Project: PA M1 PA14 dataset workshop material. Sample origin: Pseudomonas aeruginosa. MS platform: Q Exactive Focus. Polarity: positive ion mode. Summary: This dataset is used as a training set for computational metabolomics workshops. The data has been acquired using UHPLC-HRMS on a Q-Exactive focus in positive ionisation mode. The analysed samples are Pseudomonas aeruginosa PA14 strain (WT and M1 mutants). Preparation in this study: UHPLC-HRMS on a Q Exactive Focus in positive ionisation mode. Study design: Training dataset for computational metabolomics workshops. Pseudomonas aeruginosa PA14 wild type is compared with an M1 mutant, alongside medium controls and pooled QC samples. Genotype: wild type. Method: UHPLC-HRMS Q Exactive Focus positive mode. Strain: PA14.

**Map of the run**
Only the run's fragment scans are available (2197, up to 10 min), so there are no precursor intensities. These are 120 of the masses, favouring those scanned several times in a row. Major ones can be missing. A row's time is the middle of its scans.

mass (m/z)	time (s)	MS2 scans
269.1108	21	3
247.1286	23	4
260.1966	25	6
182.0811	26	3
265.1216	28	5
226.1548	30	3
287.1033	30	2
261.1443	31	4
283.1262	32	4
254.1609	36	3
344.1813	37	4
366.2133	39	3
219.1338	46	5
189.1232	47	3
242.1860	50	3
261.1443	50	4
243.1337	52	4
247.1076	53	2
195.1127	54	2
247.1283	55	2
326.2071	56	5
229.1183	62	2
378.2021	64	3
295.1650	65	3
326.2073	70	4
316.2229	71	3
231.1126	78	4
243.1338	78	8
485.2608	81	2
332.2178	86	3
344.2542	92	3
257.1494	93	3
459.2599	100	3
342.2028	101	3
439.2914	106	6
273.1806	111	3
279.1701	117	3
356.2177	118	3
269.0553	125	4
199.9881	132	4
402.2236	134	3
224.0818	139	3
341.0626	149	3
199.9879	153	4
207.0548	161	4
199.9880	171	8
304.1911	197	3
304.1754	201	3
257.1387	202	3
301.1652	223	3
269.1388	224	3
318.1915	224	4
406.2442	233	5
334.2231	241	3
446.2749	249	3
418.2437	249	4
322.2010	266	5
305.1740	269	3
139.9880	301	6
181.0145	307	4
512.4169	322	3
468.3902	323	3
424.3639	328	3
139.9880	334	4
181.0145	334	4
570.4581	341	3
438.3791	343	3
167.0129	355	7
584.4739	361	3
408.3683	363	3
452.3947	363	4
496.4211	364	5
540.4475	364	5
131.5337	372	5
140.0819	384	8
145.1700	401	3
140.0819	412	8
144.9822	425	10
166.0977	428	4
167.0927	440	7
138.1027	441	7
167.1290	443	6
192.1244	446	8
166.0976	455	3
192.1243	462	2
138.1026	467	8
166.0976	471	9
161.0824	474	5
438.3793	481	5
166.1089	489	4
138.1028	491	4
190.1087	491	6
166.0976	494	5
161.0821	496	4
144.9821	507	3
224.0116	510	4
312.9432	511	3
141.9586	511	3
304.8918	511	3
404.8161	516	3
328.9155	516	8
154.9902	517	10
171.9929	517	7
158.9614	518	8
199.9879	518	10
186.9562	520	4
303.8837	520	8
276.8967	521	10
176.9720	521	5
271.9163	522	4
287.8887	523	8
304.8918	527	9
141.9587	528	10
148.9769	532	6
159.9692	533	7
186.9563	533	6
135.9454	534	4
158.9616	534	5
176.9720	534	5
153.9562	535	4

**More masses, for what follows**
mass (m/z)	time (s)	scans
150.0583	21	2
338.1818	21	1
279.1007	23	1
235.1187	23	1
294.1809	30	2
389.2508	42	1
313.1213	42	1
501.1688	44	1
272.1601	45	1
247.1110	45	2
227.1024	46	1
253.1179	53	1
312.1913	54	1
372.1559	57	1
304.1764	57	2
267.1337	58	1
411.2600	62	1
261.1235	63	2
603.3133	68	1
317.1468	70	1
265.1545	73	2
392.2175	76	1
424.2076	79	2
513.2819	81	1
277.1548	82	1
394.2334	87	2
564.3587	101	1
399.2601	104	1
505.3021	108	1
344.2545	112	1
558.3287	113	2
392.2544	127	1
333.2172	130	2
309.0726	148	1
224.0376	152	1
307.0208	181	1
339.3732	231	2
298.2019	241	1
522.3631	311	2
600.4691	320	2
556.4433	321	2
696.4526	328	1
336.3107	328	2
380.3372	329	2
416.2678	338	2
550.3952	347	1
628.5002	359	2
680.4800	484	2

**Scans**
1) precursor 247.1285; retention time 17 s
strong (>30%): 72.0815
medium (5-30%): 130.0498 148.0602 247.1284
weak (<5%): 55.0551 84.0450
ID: [M+H]+, C10H18N2O5, CC(C)C(N)C(=O)NC(CCC(=O)O)C(=O)O, Val-Glu [level 2].
Annotated peaks: 55.0551: C4H7+ | 72.0815: C4H10N+ valine immonium | 84.0450: C4H6NO+ | 130.0498: C5H8NO3+ | 148.0602: C5H10NO4+ (*NC(CCC(=O)O)C(=O)O) | 247.1284: precursor

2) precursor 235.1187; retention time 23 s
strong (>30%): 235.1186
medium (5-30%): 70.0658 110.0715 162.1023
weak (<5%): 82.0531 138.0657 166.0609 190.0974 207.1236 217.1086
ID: Neutral formula C11H14N4O2 ([M+H]+); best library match Cyclo(his-pro), SMILES O=C1NC(Cc2cnc[nH]2)C(=O)N2CCCC12.
Annotated peaks: 70.0658: C4H8N+ | 110.0715: C5H8N3+ | 138.0657: C6H8N3O+ | 162.1023: C9H12N3+ | 166.0609: C7H8N3O2+ | 190.0974: C10H12N3O+ | 207.1236: C10H15N4O+ | 217.1086: C11H13N4O+ | 235.1186: precursor

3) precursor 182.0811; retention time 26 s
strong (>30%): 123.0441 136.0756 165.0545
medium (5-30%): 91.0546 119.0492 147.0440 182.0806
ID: [M+H]+, C9H11NO3, NC(Cc1ccc(O)cc1)C(=O)O, Tyrosine [level 2].
Annotated peaks: 91.0546: C7H7+ | 119.0492: C8H7O+ | 123.0441: C7H7O2+ | 136.0756: C8H10NO+ | 147.0440: C9H7O2+ | 165.0545: C9H9O3+ | 182.0806: precursor

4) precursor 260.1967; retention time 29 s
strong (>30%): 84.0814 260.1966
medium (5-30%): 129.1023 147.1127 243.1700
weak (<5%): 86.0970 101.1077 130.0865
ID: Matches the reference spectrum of H-Lys-Leu-OH. Formula C12H25N3O3, ion [M+H]+, structure CC(C)CC(NC(=O)C(N)CCCCN)C(=O)O. Isomers are not excluded.
Annotated peaks: 84.0814: C5H10N+ | 86.0970: C5H12N+ | 101.1077: C5H13N2+ | 129.1023: C6H13N2O+ | 130.0865: C6H12NO2+ | 147.1127: C6H15N2O2+ | 243.1700: C12H23N2O3+ | 260.1966: precursor

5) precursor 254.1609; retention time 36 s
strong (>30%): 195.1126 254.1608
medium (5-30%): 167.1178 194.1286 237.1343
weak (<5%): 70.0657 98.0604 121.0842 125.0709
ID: [M+H]+ of C11H19N5O2; a weak lead is Verpacamide A, NC(N)=NCCCC1NC(=O)C2CCCN2C1=O or something close to it.
Annotated peaks: 70.0657: C4H8N+ | 125.0709: C6H9N2O+ | 167.1178: C9H15N2O+ | 194.1286: C10H16N3O+ | 195.1126: C10H15N2O2+ | 237.1343: C11H17N4O2+ | 254.1608: precursor

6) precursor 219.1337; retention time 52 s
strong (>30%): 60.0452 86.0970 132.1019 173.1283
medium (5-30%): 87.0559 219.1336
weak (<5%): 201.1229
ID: Neutral formula C9H18N2O4 ([M+H]+); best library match Serylleucine, SMILES CC(C)CC(NC(=O)C(N)CO)C(=O)O. Regioisomers cannot be ruled out by MS2.
Annotated peaks: 60.0452: C2H6NO+ | 86.0970: C5H12N+ | 87.0559: C3H7N2O+ | 132.1019: C6H14NO2+ | 173.1283: C8H17N2O2+ | 201.1229: C9H17N2O3+ | 219.1336: precursor

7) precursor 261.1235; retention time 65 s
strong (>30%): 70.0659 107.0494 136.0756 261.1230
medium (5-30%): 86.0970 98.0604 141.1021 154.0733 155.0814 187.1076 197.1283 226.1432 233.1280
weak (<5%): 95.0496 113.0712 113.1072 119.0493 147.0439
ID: [M+H]+, C14H16N2O3, O=C1NC(Cc2ccc(O)cc2)C(=O)N2CCCC12, cyclo(tyrosyl-prolyl) [level 2].
Annotated peaks: 70.0659: C4H8N+ pyrrolinium (proline/pyrrolidine immonium) | 98.0604: C5H8NO+ | 107.0494: C7H7O+ hydroxybenzyl | 113.0712: C5H9N2O+ | 119.0493: C8H7O+ | 136.0756: C8H10NO+ tyrosine immonium | 147.0439: C9H7O2+ | 155.0814: C7H11N2O2+ (*C1NC(=O)C2CCCN2C1=O) | 233.1280: C13H17N2O2+ | 261.1230: precursor

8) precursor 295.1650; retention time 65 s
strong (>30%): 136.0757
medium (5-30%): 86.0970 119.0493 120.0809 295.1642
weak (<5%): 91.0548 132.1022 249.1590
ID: H-Tyr-Leu-OH, C15H22N2O4, [M+H]+, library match (level 2). SMILES CC(C)CC(NC(=O)C(N)Cc1ccc(O)cc1)C(=O)O Alternative with the same formula: H-Tyr-Ile-OH (CCC(C)C(NC(=O)C(N)Cc1ccc(O)cc1)C(=O)O).
Annotated peaks: 86.0970: C5H12N+ | 91.0548: C7H7+ | 119.0493: C8H7O+ | 120.0809: C8H10N+ | 132.1022: C6H14NO2+ | 136.0757: C8H10NO+ | 249.1590: C14H21N2O2+ | 295.1642: precursor

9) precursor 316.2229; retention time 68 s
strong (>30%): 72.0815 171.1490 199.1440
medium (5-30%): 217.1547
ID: [M+H]+ of C15H29N3O4; probably CC(C)C(N)C(=O)NC(C(=O)NC(C(=O)O)C(C)C)C(C)C or a near isomer.
Annotated peaks: 72.0815: C4H10N+ | 171.1490: C9H19N2O+ | 199.1440: C10H19N2O2+ | 217.1547: C10H21N2O3+

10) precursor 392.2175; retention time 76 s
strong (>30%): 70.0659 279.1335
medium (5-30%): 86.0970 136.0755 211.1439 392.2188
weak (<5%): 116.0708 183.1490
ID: [M+H]+ of C20H29N3O5; a weak lead is Ile-Pro-Tyr, CCC(C)C(N)C(=O)N1CCCC1C(=O)NC(Cc1ccc(O)cc1)C(=O)O or something close to it.
Structure candidates for C20H29N3O5 [M+H]+, most likely first: Ile-Pro-Tyr, CCC(C)C(N)C(=O)N1CCCC1C(=O)NC(Cc1ccc(O)cc1)C(=O)O, p=0.29 | Leu-Pro-Tyr, CC(C)CC(N)C(=O)N1CCCC1C(=O)NC(Cc1ccc(O)cc1)C(=O)O, p=0.15 | other, p=0.56
Annotated peaks: 70.0659: C4H8N+ | 86.0970: C5H12N+ | 136.0755: C8H10NO+ | 183.1490: C10H19N2O+ | 211.1439: C11H19N2O2+ | 279.1335: C14H19N2O4+ | 392.2188: precursor

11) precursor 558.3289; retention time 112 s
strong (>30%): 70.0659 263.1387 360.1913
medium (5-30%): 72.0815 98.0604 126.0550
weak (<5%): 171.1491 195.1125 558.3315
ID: [M+H]+ of C29H43N5O6; probably CC(C)C(N)C(=O)NC(C(=O)N1CCCC1C(=O)N1CCCC1C(=O)NC(Cc1ccccc1)C(=O)O)C(C)C or a near isomer.
Annotated peaks: 70.0659: C4H8N+ | 72.0815: C4H10N+ | 98.0604: C5H8NO+ | 126.0550: C6H8NO2+ | 171.1491: C9H19N2O+ | 263.1387: C14H19N2O3+ | 360.1913: C19H26N3O4+ | 558.3315: precursor

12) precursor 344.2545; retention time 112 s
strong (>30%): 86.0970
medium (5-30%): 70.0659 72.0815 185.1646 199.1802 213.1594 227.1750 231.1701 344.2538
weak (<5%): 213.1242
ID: [M+H]+ of C17H33N3O4; a weak lead is Val-Leu-Ile, CCC(C)C(NC(=O)C(CC(C)C)NC(=O)C(N)C(C)C)C(=O)O or something close to it.
Annotated peaks: 70.0659: C4H8N+ | 72.0815: C4H10N+ | 86.0970: C5H12N+ | 185.1646: C10H21N2O+ | 199.1802: C11H23N2O+ | 213.1594: C11H21N2O2+ | 227.1750: C12H23N2O2+ | 231.1701: C11H23N2O3+ | 344.2538: precursor

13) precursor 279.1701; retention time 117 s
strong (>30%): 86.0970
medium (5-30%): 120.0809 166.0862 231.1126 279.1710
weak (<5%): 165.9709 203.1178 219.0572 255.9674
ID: [M+H]+ of C15H22N2O3; a weak lead is H-Leu-Phe-OH, CC(C)CC(N)C(=O)NC(Cc1ccccc1)C(=O)O or something close to it. Likely class: Carboxylic acids and derivatives.
Structure candidates for C15H22N2O3 [M+H]+, most likely first: H-Leu-Phe-OH, CC(C)CC(N)C(=O)NC(Cc1ccccc1)C(=O)O, p=0.24 | other, p=0.76
Annotated peaks: 86.0970: C5H12N+ | 120.0809: C8H10N+ | 166.0862: C9H12NO2+ | 231.1126: C13H15N2O2+ | 279.1710: precursor

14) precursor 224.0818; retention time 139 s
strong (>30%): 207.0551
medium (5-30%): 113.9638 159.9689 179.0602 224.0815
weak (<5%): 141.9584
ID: [M+H]+ of C13H9N3O, probably phenazine-1-carboxamide, NC(=O)c1cccc2nc3ccccc3nc12. Likely class: Diazanaphthalenes.
Structure candidates for C13H9N3O [M+H]+, most likely first: phenazine-1-carboxamide, NC(=O)c1cccc2nc3ccccc3nc12, p=0.86 | other, p=0.14
Annotated peaks: 179.0602: C12H7N2+ | 207.0551: C13H7N2O+ | 224.0815: precursor

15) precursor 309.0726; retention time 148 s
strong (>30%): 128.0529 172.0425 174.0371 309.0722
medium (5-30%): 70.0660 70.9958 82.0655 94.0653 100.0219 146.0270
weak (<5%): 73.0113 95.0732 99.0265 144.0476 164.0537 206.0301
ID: [M+H]+ of C14H16N2O2S2; best candidate, uncertain: CN1C(C(=O)O)CSC1C1CSC(c2ccccc2)=N1. Likely class: Carboxylic acids and derivatives.
Structure candidates for C14H16N2O2S2 [M+H]+, most likely first: CN1C(C(=O)O)CSC1C1CSC(c2ccccc2)=N1, p=0.60 | other, p=0.40
Annotated peaks: 70.0660: C4H8N+ | 70.9958: C3H3S+ | 73.0113: C3H5S+ | 82.0655: C5H8N+ | 94.0653: C6H8N+ | 100.0219: C4H6NS+ | 128.0529: C6H10NS+ | 144.0476: C6H10NOS+ | 146.0270: C5H8NO2S+ | 172.0425: C7H10NO2S+ | 174.0371: C10H8NS+ | 206.0301: C7H12NO2S2+ | 309.0722: precursor

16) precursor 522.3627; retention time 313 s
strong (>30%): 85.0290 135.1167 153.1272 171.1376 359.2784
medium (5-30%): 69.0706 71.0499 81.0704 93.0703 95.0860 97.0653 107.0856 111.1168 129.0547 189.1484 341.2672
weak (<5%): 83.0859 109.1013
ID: [M+NH4]+ of C26H48O9: Rha-C10-C10, CCCCCCCC(CC(=O)O)OC(=O)CC(CCCCCCC)OC1OC(C)C(O)C(O)C1O, or an isomer much like it.
Structure candidates for C26H48O9 [M+NH4]+, most likely first: Rha-C10-C10, CCCCCCCC(CC(=O)O)OC(=O)CC(CCCCCCC)OC1OC(C)C(O)C(O)C1O, p=0.48 | CCCCCCCCCCCC(CC(=O)OC(CCC)CC(=O)O)OC1OC(C)C(O)C(O)C1O, p=0.07 | other, p=0.45
Annotated peaks: 69.0706: C5H9+ | 71.0499: C4H7O+ | 81.0704: C6H9+ | 83.0859: C6H11+ | 85.0290: C4H5O2+ | 93.0703: C7H9+ | 95.0860: C7H11+ | 97.0653: C6H9O+ | 107.0856: C8H11+ | 109.1013: C8H13+ | 111.1168: C8H15+ | 129.0547: C6H9O3+ | 135.1167: C10H15+ | 153.1272: C10H17O+ | 171.1376: C10H19O2+ | 189.1484: C10H21O3+ | 359.2784: C20H39O5+

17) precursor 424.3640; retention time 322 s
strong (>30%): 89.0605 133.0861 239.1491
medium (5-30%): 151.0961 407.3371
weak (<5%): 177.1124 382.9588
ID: [M+NH4]+ of C22H46O6; probably Laureth-5, CCCCCCCCCCCCOCCOCCOCCOCCOCCO or a near isomer.
Structure candidates for C22H46O6 [M+NH4]+, most likely first: Laureth-5, CCCCCCCCCCCCOCCOCCOCCOCCOCCO, p=0.41 | CCCCCCCCCCC(C)OCCOCCOCCOCCOCCO, p=0.17 | CCCCCCCCCC(CC)OCCOCCOCCOCCOCCO, p=0.09 | CCCCCCCC(CCCC)OCCOCCOCCOCCOCCO, p=0.04 | other, p=0.29
Annotated peaks: 151.0961: C6H15O4+ | 239.1491: C10H23O6+ | 407.3371: C22H47O6+

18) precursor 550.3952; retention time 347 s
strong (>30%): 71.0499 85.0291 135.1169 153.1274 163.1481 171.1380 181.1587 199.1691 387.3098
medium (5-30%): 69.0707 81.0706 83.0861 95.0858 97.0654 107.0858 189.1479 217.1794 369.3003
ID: [M+NH4]+ of C28H52O9; a weak lead is CCCCCCCCCC(CC(=O)OC(CCCCCCC)CC(=O)O)OC1OC(C)C(O)C(O)C1O or something close to it.
Structure candidates for C28H52O9 [M+NH4]+, most likely first: CCCCCCCCCC(CC(=O)OC(CCCCCCC)CC(=O)O)OC1OC(C)C(O)C(O)C1O, p=0.14 | CCCCCCCCCC(CC(=O)O)OC(=O)CC(CCCCCCC)OC1OC(C)C(O)C(O)C1O, p=0.05 | other, p=0.81
Annotated peaks: 69.0707: C5H9+ | 71.0499: C4H7O+ | 81.0706: C6H9+ | 83.0861: C6H11+ | 85.0291: C4H5O2+ | 95.0858: C7H11+ | 97.0654: C6H9O+ | 107.0858: C8H11+ | 135.1169: C10H15+ | 153.1274: C10H17O+ | 163.1481: C12H19+ | 171.1380: C10H19O2+ | 181.1587: C12H21O+ | 189.1479: C10H21O3+ | 199.1691: C12H23O2+ | 217.1794: C12H25O3+ | 369.3003: C22H41O4+ | 387.3098: C22H43O5+

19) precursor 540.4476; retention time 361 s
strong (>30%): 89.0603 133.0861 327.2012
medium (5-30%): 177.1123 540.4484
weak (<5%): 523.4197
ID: [M+NH4]+ of C28H58O8; a weak lead is CCCCCCCCCCCCCCOCCOCCOCCOCCOCCOCCOCCO or something close to it. Likely class: Organooxygen compounds.
Annotated peaks: 327.2012: C14H31O8+ | 523.4197: C28H59O8+ | 540.4484: precursor

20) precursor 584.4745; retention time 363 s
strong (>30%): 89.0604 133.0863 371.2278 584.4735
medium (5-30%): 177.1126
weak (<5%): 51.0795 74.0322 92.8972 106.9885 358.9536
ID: [M+NH4]+ of C30H62O9; a weak lead is CCCCCCCCCCCCCCOCCOCCOCCOCCOCCOCCOCCOCCO or something close to it. Likely class: Organooxygen compounds.
Annotated peaks: 89.0604: C4H9O2+ | 133.0863: C6H13O3+ | 177.1126: C8H17O4+ | 371.2278: C16H35O9+ | 584.4735: precursor

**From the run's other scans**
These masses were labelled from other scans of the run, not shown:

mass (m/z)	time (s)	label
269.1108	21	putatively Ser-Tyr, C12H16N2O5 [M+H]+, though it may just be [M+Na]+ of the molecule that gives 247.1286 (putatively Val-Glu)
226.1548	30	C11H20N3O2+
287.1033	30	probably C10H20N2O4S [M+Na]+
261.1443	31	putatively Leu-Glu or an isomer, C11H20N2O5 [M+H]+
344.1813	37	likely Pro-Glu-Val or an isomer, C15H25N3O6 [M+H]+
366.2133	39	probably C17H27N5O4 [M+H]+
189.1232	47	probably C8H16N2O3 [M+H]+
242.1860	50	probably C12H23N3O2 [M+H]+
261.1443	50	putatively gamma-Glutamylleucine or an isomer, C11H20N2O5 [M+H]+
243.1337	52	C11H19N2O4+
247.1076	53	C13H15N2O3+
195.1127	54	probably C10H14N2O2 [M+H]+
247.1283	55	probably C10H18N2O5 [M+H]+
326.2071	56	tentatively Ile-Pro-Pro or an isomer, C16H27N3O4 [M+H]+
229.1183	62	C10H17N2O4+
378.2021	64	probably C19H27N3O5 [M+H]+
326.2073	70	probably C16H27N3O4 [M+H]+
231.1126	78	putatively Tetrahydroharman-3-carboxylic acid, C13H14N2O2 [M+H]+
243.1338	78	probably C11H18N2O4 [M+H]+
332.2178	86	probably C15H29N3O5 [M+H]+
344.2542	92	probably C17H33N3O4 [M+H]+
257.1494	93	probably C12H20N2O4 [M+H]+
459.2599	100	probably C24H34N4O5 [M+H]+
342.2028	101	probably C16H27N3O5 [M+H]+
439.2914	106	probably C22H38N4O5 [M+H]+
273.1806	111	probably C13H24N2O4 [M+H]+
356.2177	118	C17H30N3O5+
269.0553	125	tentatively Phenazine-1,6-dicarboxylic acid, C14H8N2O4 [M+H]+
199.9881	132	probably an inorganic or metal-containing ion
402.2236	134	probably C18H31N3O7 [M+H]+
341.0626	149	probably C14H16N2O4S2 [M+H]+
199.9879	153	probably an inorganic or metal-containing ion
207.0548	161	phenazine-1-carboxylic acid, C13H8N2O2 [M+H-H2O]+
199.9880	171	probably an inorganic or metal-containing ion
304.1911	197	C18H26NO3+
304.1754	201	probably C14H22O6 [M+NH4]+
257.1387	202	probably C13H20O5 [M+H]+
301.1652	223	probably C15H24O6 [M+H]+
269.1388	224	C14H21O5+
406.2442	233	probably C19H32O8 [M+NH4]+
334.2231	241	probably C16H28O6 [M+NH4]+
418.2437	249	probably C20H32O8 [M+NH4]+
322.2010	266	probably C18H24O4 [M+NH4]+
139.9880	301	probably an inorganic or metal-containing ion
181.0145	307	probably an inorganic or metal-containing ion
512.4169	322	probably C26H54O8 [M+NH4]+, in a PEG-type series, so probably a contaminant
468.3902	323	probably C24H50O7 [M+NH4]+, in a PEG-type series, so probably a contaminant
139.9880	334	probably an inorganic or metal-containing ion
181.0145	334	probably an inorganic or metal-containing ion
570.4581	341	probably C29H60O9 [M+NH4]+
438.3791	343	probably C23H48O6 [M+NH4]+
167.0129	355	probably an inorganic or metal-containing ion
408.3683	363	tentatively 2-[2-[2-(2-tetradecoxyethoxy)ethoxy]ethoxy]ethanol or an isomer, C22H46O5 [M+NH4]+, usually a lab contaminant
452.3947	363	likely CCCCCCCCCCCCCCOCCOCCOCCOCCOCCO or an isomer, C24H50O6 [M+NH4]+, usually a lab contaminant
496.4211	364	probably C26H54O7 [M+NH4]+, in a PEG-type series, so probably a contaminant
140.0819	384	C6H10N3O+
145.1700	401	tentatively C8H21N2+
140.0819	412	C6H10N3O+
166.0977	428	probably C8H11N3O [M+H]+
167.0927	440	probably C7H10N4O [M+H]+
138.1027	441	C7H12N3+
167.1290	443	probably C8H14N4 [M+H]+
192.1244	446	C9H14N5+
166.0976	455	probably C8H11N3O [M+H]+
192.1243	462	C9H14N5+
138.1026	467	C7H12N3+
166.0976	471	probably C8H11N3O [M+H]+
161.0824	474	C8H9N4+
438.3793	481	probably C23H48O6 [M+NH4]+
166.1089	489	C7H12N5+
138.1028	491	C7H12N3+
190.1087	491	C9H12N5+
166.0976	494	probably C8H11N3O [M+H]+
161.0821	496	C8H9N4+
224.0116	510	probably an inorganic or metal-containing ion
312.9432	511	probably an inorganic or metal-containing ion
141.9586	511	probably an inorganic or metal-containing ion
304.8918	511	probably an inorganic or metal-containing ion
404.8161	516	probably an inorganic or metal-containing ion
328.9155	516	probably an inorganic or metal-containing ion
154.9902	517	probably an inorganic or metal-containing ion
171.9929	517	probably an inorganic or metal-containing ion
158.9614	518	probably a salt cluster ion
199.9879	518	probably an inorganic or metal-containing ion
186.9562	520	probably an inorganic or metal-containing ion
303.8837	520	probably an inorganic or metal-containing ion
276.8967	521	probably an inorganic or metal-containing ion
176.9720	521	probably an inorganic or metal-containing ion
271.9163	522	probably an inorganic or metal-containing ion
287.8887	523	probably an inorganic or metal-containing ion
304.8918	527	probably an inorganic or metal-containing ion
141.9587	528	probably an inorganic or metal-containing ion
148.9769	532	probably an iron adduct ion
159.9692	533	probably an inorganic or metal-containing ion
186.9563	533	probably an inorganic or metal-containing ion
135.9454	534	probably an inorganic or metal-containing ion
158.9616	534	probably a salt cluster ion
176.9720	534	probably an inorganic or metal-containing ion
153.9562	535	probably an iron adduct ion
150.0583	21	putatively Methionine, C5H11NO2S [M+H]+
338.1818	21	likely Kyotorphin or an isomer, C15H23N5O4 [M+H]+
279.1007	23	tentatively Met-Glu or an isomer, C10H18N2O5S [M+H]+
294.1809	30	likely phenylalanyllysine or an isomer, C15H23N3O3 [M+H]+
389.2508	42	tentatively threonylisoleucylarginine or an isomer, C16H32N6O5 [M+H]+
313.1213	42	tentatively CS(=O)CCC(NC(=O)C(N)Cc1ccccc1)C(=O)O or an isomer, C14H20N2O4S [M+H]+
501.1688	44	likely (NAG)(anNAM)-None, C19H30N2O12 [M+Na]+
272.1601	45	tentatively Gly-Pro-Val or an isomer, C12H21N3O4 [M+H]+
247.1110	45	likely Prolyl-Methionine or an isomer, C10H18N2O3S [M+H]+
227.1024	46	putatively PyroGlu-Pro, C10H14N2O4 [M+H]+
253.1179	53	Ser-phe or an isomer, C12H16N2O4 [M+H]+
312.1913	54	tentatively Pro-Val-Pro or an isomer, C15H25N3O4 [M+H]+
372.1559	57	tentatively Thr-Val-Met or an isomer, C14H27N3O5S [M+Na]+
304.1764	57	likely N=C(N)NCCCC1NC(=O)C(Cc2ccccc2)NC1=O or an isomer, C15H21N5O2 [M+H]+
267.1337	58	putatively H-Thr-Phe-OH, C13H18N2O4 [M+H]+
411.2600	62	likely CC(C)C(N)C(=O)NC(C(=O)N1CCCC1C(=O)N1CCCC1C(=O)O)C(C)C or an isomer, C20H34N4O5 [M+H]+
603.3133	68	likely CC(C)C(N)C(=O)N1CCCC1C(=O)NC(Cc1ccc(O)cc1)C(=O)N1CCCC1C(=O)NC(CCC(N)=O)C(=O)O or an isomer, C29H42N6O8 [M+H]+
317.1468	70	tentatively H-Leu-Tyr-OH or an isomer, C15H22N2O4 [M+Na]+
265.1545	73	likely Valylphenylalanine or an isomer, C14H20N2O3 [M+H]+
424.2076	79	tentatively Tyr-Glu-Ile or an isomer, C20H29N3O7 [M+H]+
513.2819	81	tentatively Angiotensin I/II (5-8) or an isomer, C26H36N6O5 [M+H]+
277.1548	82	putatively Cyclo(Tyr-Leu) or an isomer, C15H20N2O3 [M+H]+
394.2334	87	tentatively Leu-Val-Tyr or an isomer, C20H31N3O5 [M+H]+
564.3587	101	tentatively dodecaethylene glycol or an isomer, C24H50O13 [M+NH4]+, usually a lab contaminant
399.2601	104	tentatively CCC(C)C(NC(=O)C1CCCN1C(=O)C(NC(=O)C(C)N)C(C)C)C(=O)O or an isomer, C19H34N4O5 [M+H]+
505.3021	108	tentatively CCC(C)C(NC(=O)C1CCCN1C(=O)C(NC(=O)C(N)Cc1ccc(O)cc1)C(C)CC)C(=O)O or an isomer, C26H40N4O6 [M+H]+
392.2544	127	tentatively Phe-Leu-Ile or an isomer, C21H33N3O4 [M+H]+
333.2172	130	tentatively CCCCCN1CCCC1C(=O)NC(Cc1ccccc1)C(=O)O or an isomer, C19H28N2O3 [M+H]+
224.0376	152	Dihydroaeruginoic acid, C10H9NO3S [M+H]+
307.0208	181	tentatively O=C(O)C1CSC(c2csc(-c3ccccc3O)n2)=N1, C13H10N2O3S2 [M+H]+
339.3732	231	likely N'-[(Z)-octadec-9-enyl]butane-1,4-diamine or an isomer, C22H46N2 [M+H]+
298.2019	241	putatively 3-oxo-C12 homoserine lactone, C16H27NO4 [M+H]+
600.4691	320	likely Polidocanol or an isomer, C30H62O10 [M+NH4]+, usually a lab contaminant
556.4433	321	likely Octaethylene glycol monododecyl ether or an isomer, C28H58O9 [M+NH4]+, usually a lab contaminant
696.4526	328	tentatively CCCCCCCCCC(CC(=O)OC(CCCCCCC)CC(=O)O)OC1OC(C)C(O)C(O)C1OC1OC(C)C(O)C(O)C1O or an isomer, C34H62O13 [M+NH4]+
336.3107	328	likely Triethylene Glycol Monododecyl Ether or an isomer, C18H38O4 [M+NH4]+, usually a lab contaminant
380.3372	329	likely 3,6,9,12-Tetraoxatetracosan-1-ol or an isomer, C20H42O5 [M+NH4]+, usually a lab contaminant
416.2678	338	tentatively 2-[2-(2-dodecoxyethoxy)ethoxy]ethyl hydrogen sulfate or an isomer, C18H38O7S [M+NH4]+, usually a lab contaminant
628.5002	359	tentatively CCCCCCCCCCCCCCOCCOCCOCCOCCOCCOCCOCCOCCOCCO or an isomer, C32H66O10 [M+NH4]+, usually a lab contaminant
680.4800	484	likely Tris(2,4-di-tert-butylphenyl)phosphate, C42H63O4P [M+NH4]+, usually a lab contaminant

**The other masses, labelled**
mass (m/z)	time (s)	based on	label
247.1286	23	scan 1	putatively Val-Glu, C10H18N2O5 [M+H]+
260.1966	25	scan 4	putatively H-Lys-Leu-OH or an isomer, C12H25N3O3 [M+H]+
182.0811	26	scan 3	putatively Tyrosine, C9H11NO3 [M+H]+
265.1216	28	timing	probably [M+H]+ of the molecule that gives 287.1033 (C10H20N2O4S)
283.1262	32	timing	probably [M+Na]+ of the molecule that gives 261.1443 (putatively Leu-Glu or an isomer)
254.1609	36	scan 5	tentatively Verpacamide A or an isomer, C11H19N5O2 [M+H]+
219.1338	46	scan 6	putatively Serylleucine or an isomer, C9H18N2O4 [M+H]+
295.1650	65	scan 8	putatively H-Tyr-Leu-OH or an isomer, C15H22N2O4 [M+H]+
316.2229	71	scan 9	likely CC(C)C(N)C(=O)NC(C(=O)NC(C(=O)O)C(C)C)C(C)C or an isomer, C15H29N3O4 [M+H]+
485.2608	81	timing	probably [2M+H]+ of the molecule that gives 243.1338 (C11H18N2O4)
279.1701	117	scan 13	tentatively H-Leu-Phe-OH or an isomer, C15H22N2O3 [M+H]+
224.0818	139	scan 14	likely phenazine-1-carboxamide, C13H9N3O [M+H]+
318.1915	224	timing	probably [M+NH4]+ of the molecule that gives 301.1652 (C15H24O6)
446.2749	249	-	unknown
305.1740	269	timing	probably [M+H]+ of the molecule that gives 322.2010 (C18H24O4)
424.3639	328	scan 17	likely Laureth-5 or an isomer, C22H46O6 [M+NH4]+, usually a lab contaminant
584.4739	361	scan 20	tentatively CCCCCCCCCCCCCCOCCOCCOCCOCCOCCOCCOCCOCCO or an isomer, C30H62O9 [M+NH4]+, usually a lab contaminant
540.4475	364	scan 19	tentatively CCCCCCCCCCCCCCOCCOCCOCCOCCOCCOCCOCCO or an isomer, C28H58O8 [M+NH4]+, usually a lab contaminant
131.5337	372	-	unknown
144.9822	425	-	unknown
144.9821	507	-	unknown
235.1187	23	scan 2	putatively Cyclo(his-pro), C11H14N4O2 [M+H]+
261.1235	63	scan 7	putatively cyclo(tyrosyl-prolyl), C14H16N2O3 [M+H]+
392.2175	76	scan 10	tentatively Ile-Pro-Tyr or an isomer, C20H29N3O5 [M+H]+
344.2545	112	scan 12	tentatively Val-Leu-Ile or an isomer, C17H33N3O4 [M+H]+
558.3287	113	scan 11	likely CC(C)C(N)C(=O)NC(C(=O)N1CCCC1C(=O)N1CCCC1C(=O)NC(Cc1ccccc1)C(=O)O)C(C)C or an isomer, C29H43N5O6 [M+H]+
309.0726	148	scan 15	tentatively CN1C(C(=O)O)CSC1C1CSC(c2ccccc2)=N1, C14H16N2O2S2 [M+H]+
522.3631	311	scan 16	Rha-C10-C10 or an isomer, C26H48O9 [M+NH4]+
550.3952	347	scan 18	tentatively CCCCCCCCCC(CC(=O)OC(CCCCCCC)CC(=O)O)OC1OC(C)C(O)C(O)C1O or an isomer, C28H52O9 [M+NH4]+

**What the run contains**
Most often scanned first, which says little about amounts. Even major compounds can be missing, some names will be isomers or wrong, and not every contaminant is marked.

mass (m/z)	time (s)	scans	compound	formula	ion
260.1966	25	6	putatively H-Lys-Leu-OH or an isomer	C12H25N3O3	[M+H]+
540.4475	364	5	tentatively CCCCCCCCCCCCCCOCCOCCOCCOCCOCCOCCOCCO or an isomer, usually a lab contaminant	C28H58O8	[M+NH4]+
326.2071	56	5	tentatively Ile-Pro-Pro or an isomer	C16H27N3O4	[M+H]+
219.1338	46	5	putatively Serylleucine or an isomer	C9H18N2O4	[M+H]+
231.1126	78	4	putatively Tetrahydroharman-3-carboxylic acid	C13H14N2O2	[M+H]+
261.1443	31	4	putatively Leu-Glu or an isomer	C11H20N2O5	[M+H]+
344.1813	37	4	likely Pro-Glu-Val or an isomer	C15H25N3O6	[M+H]+
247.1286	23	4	putatively Val-Glu	C10H18N2O5	[M+H]+
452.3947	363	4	likely CCCCCCCCCCCCCCOCCOCCOCCOCCOCCO or an isomer, usually a lab contaminant	C24H50O6	[M+NH4]+
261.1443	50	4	putatively gamma-Glutamylleucine or an isomer	C11H20N2O5	[M+H]+
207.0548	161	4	phenazine-1-carboxylic acid	C13H8N2O2	[M+H-H2O]+
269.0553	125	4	tentatively Phenazine-1,6-dicarboxylic acid	C14H8N2O4	[M+H]+
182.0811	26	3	putatively Tyrosine	C9H11NO3	[M+H]+
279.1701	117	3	tentatively H-Leu-Phe-OH or an isomer	C15H22N2O3	[M+H]+
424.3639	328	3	likely Laureth-5 or an isomer, usually a lab contaminant	C22H46O6	[M+NH4]+
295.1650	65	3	putatively H-Tyr-Leu-OH or an isomer	C15H22N2O4	[M+H]+
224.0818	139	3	likely phenazine-1-carboxamide	C13H9N3O	[M+H]+
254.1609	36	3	tentatively Verpacamide A or an isomer	C11H19N5O2	[M+H]+
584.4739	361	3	tentatively CCCCCCCCCCCCCCOCCOCCOCCOCCOCCOCCOCCOCCO or an isomer, usually a lab contaminant	C30H62O9	[M+NH4]+
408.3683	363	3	tentatively 2-[2-[2-(2-tetradecoxyethoxy)ethoxy]ethoxy]ethanol or an isomer, usually a lab contaminant	C22H46O5	[M+NH4]+
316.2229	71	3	likely CC(C)C(N)C(=O)NC(C(=O)NC(C(=O)O)C(C)C)C(C)C or an isomer	C15H29N3O4	[M+H]+
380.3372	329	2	likely 3,6,9,12-Tetraoxatetracosan-1-ol or an isomer, usually a lab contaminant	C20H42O5	[M+NH4]+
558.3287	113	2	likely CC(C)C(N)C(=O)NC(C(=O)N1CCCC1C(=O)N1CCCC1C(=O)NC(Cc1ccccc1)C(=O)O)C(C)C or an isomer	C29H43N5O6	[M+H]+
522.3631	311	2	Rha-C10-C10 or an isomer	C26H48O9	[M+NH4]+
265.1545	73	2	likely Valylphenylalanine or an isomer	C14H20N2O3	[M+H]+
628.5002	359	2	tentatively CCCCCCCCCCCCCCOCCOCCOCCOCCOCCOCCOCCOCCOCCO or an isomer, usually a lab contaminant	C32H66O10	[M+NH4]+
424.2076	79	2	tentatively Tyr-Glu-Ile or an isomer	C20H29N3O7	[M+H]+
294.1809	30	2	likely phenylalanyllysine or an isomer	C15H23N3O3	[M+H]+
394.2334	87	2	tentatively Leu-Val-Tyr or an isomer	C20H31N3O5	[M+H]+
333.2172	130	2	tentatively CCCCCN1CCCC1C(=O)NC(Cc1ccccc1)C(=O)O or an isomer	C19H28N2O3	[M+H]+
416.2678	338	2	tentatively 2-[2-(2-dodecoxyethoxy)ethoxy]ethyl hydrogen sulfate or an isomer, usually a lab contaminant	C18H38O7S	[M+NH4]+
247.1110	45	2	likely Prolyl-Methionine or an isomer	C10H18N2O3S	[M+H]+
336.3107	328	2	likely Triethylene Glycol Monododecyl Ether or an isomer, usually a lab contaminant	C18H38O4	[M+NH4]+
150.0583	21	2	putatively Methionine	C5H11NO2S	[M+H]+
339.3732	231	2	likely N'-[(Z)-octadec-9-enyl]butane-1,4-diamine or an isomer	C22H46N2	[M+H]+
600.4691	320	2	likely Polidocanol or an isomer, usually a lab contaminant	C30H62O10	[M+NH4]+
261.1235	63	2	putatively cyclo(tyrosyl-prolyl)	C14H16N2O3	[M+H]+
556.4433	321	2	likely Octaethylene glycol monododecyl ether or an isomer, usually a lab contaminant	C28H58O9	[M+NH4]+
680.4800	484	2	likely Tris(2,4-di-tert-butylphenyl)phosphate, usually a lab contaminant	C42H63O4P	[M+NH4]+
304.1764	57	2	likely N=C(N)NCCCC1NC(=O)C(Cc2ccccc2)NC1=O or an isomer	C15H21N5O2	[M+H]+
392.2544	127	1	tentatively Phe-Leu-Ile or an isomer	C21H33N3O4	[M+H]+
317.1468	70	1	tentatively H-Leu-Tyr-OH or an isomer	C15H22N2O4	[M+Na]+
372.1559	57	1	tentatively Thr-Val-Met or an isomer	C14H27N3O5S	[M+Na]+
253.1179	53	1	Ser-phe or an isomer	C12H16N2O4	[M+H]+
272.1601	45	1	tentatively Gly-Pro-Val or an isomer	C12H21N3O4	[M+H]+
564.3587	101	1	tentatively dodecaethylene glycol or an isomer, usually a lab contaminant	C24H50O13	[M+NH4]+
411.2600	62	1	likely CC(C)C(N)C(=O)NC(C(=O)N1CCCC1C(=O)N1CCCC1C(=O)O)C(C)C or an isomer	C20H34N4O5	[M+H]+
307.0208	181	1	tentatively O=C(O)C1CSC(c2csc(-c3ccccc3O)n2)=N1	C13H10N2O3S2	[M+H]+
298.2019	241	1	putatively 3-oxo-C12 homoserine lactone	C16H27NO4	[M+H]+
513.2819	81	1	tentatively Angiotensin I/II (5-8) or an isomer	C26H36N6O5	[M+H]+
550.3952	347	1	tentatively CCCCCCCCCC(CC(=O)OC(CCCCCCC)CC(=O)O)OC1OC(C)C(O)C(O)C1O or an isomer	C28H52O9	[M+NH4]+
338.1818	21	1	likely Kyotorphin or an isomer	C15H23N5O4	[M+H]+
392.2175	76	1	tentatively Ile-Pro-Tyr or an isomer	C20H29N3O5	[M+H]+
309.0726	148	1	tentatively CN1C(C(=O)O)CSC1C1CSC(c2ccccc2)=N1	C14H16N2O2S2	[M+H]+
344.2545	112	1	tentatively Val-Leu-Ile or an isomer	C17H33N3O4	[M+H]+
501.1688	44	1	likely (NAG)(anNAM)-None	C19H30N2O12	[M+Na]+
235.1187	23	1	putatively Cyclo(his-pro)	C11H14N4O2	[M+H]+
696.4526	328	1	tentatively CCCCCCCCCC(CC(=O)OC(CCCCCCC)CC(=O)O)OC1OC(C)C(O)C(O)C1OC1OC(C)C(O)C(O)C1O or an isomer	C34H62O13	[M+NH4]+
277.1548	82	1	putatively Cyclo(Tyr-Leu) or an isomer	C15H20N2O3	[M+H]+
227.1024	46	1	putatively PyroGlu-Pro	C10H14N2O4	[M+H]+
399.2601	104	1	tentatively CCC(C)C(NC(=O)C1CCCN1C(=O)C(NC(=O)C(C)N)C(C)C)C(=O)O or an isomer	C19H34N4O5	[M+H]+
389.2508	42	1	tentatively threonylisoleucylarginine or an isomer	C16H32N6O5	[M+H]+
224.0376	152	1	Dihydroaeruginoic acid	C10H9NO3S	[M+H]+
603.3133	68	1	likely CC(C)C(N)C(=O)N1CCCC1C(=O)NC(Cc1ccc(O)cc1)C(=O)N1CCCC1C(=O)NC(CCC(N)=O)C(=O)O or an isomer	C29H42N6O8	[M+H]+
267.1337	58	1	putatively H-Thr-Phe-OH	C13H18N2O4	[M+H]+
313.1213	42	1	tentatively CS(=O)CCC(NC(=O)C(N)Cc1ccccc1)C(=O)O or an isomer	C14H20N2O4S	[M+H]+
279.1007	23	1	tentatively Met-Glu or an isomer	C10H18N2O5S	[M+H]+
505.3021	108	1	tentatively CCC(C)C(NC(=O)C1CCCN1C(=O)C(NC(=O)C(N)Cc1ccc(O)cc1)C(C)CC)C(=O)O or an isomer	C26H40N4O6	[M+H]+
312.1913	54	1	tentatively Pro-Val-Pro or an isomer	C15H25N3O4	[M+H]+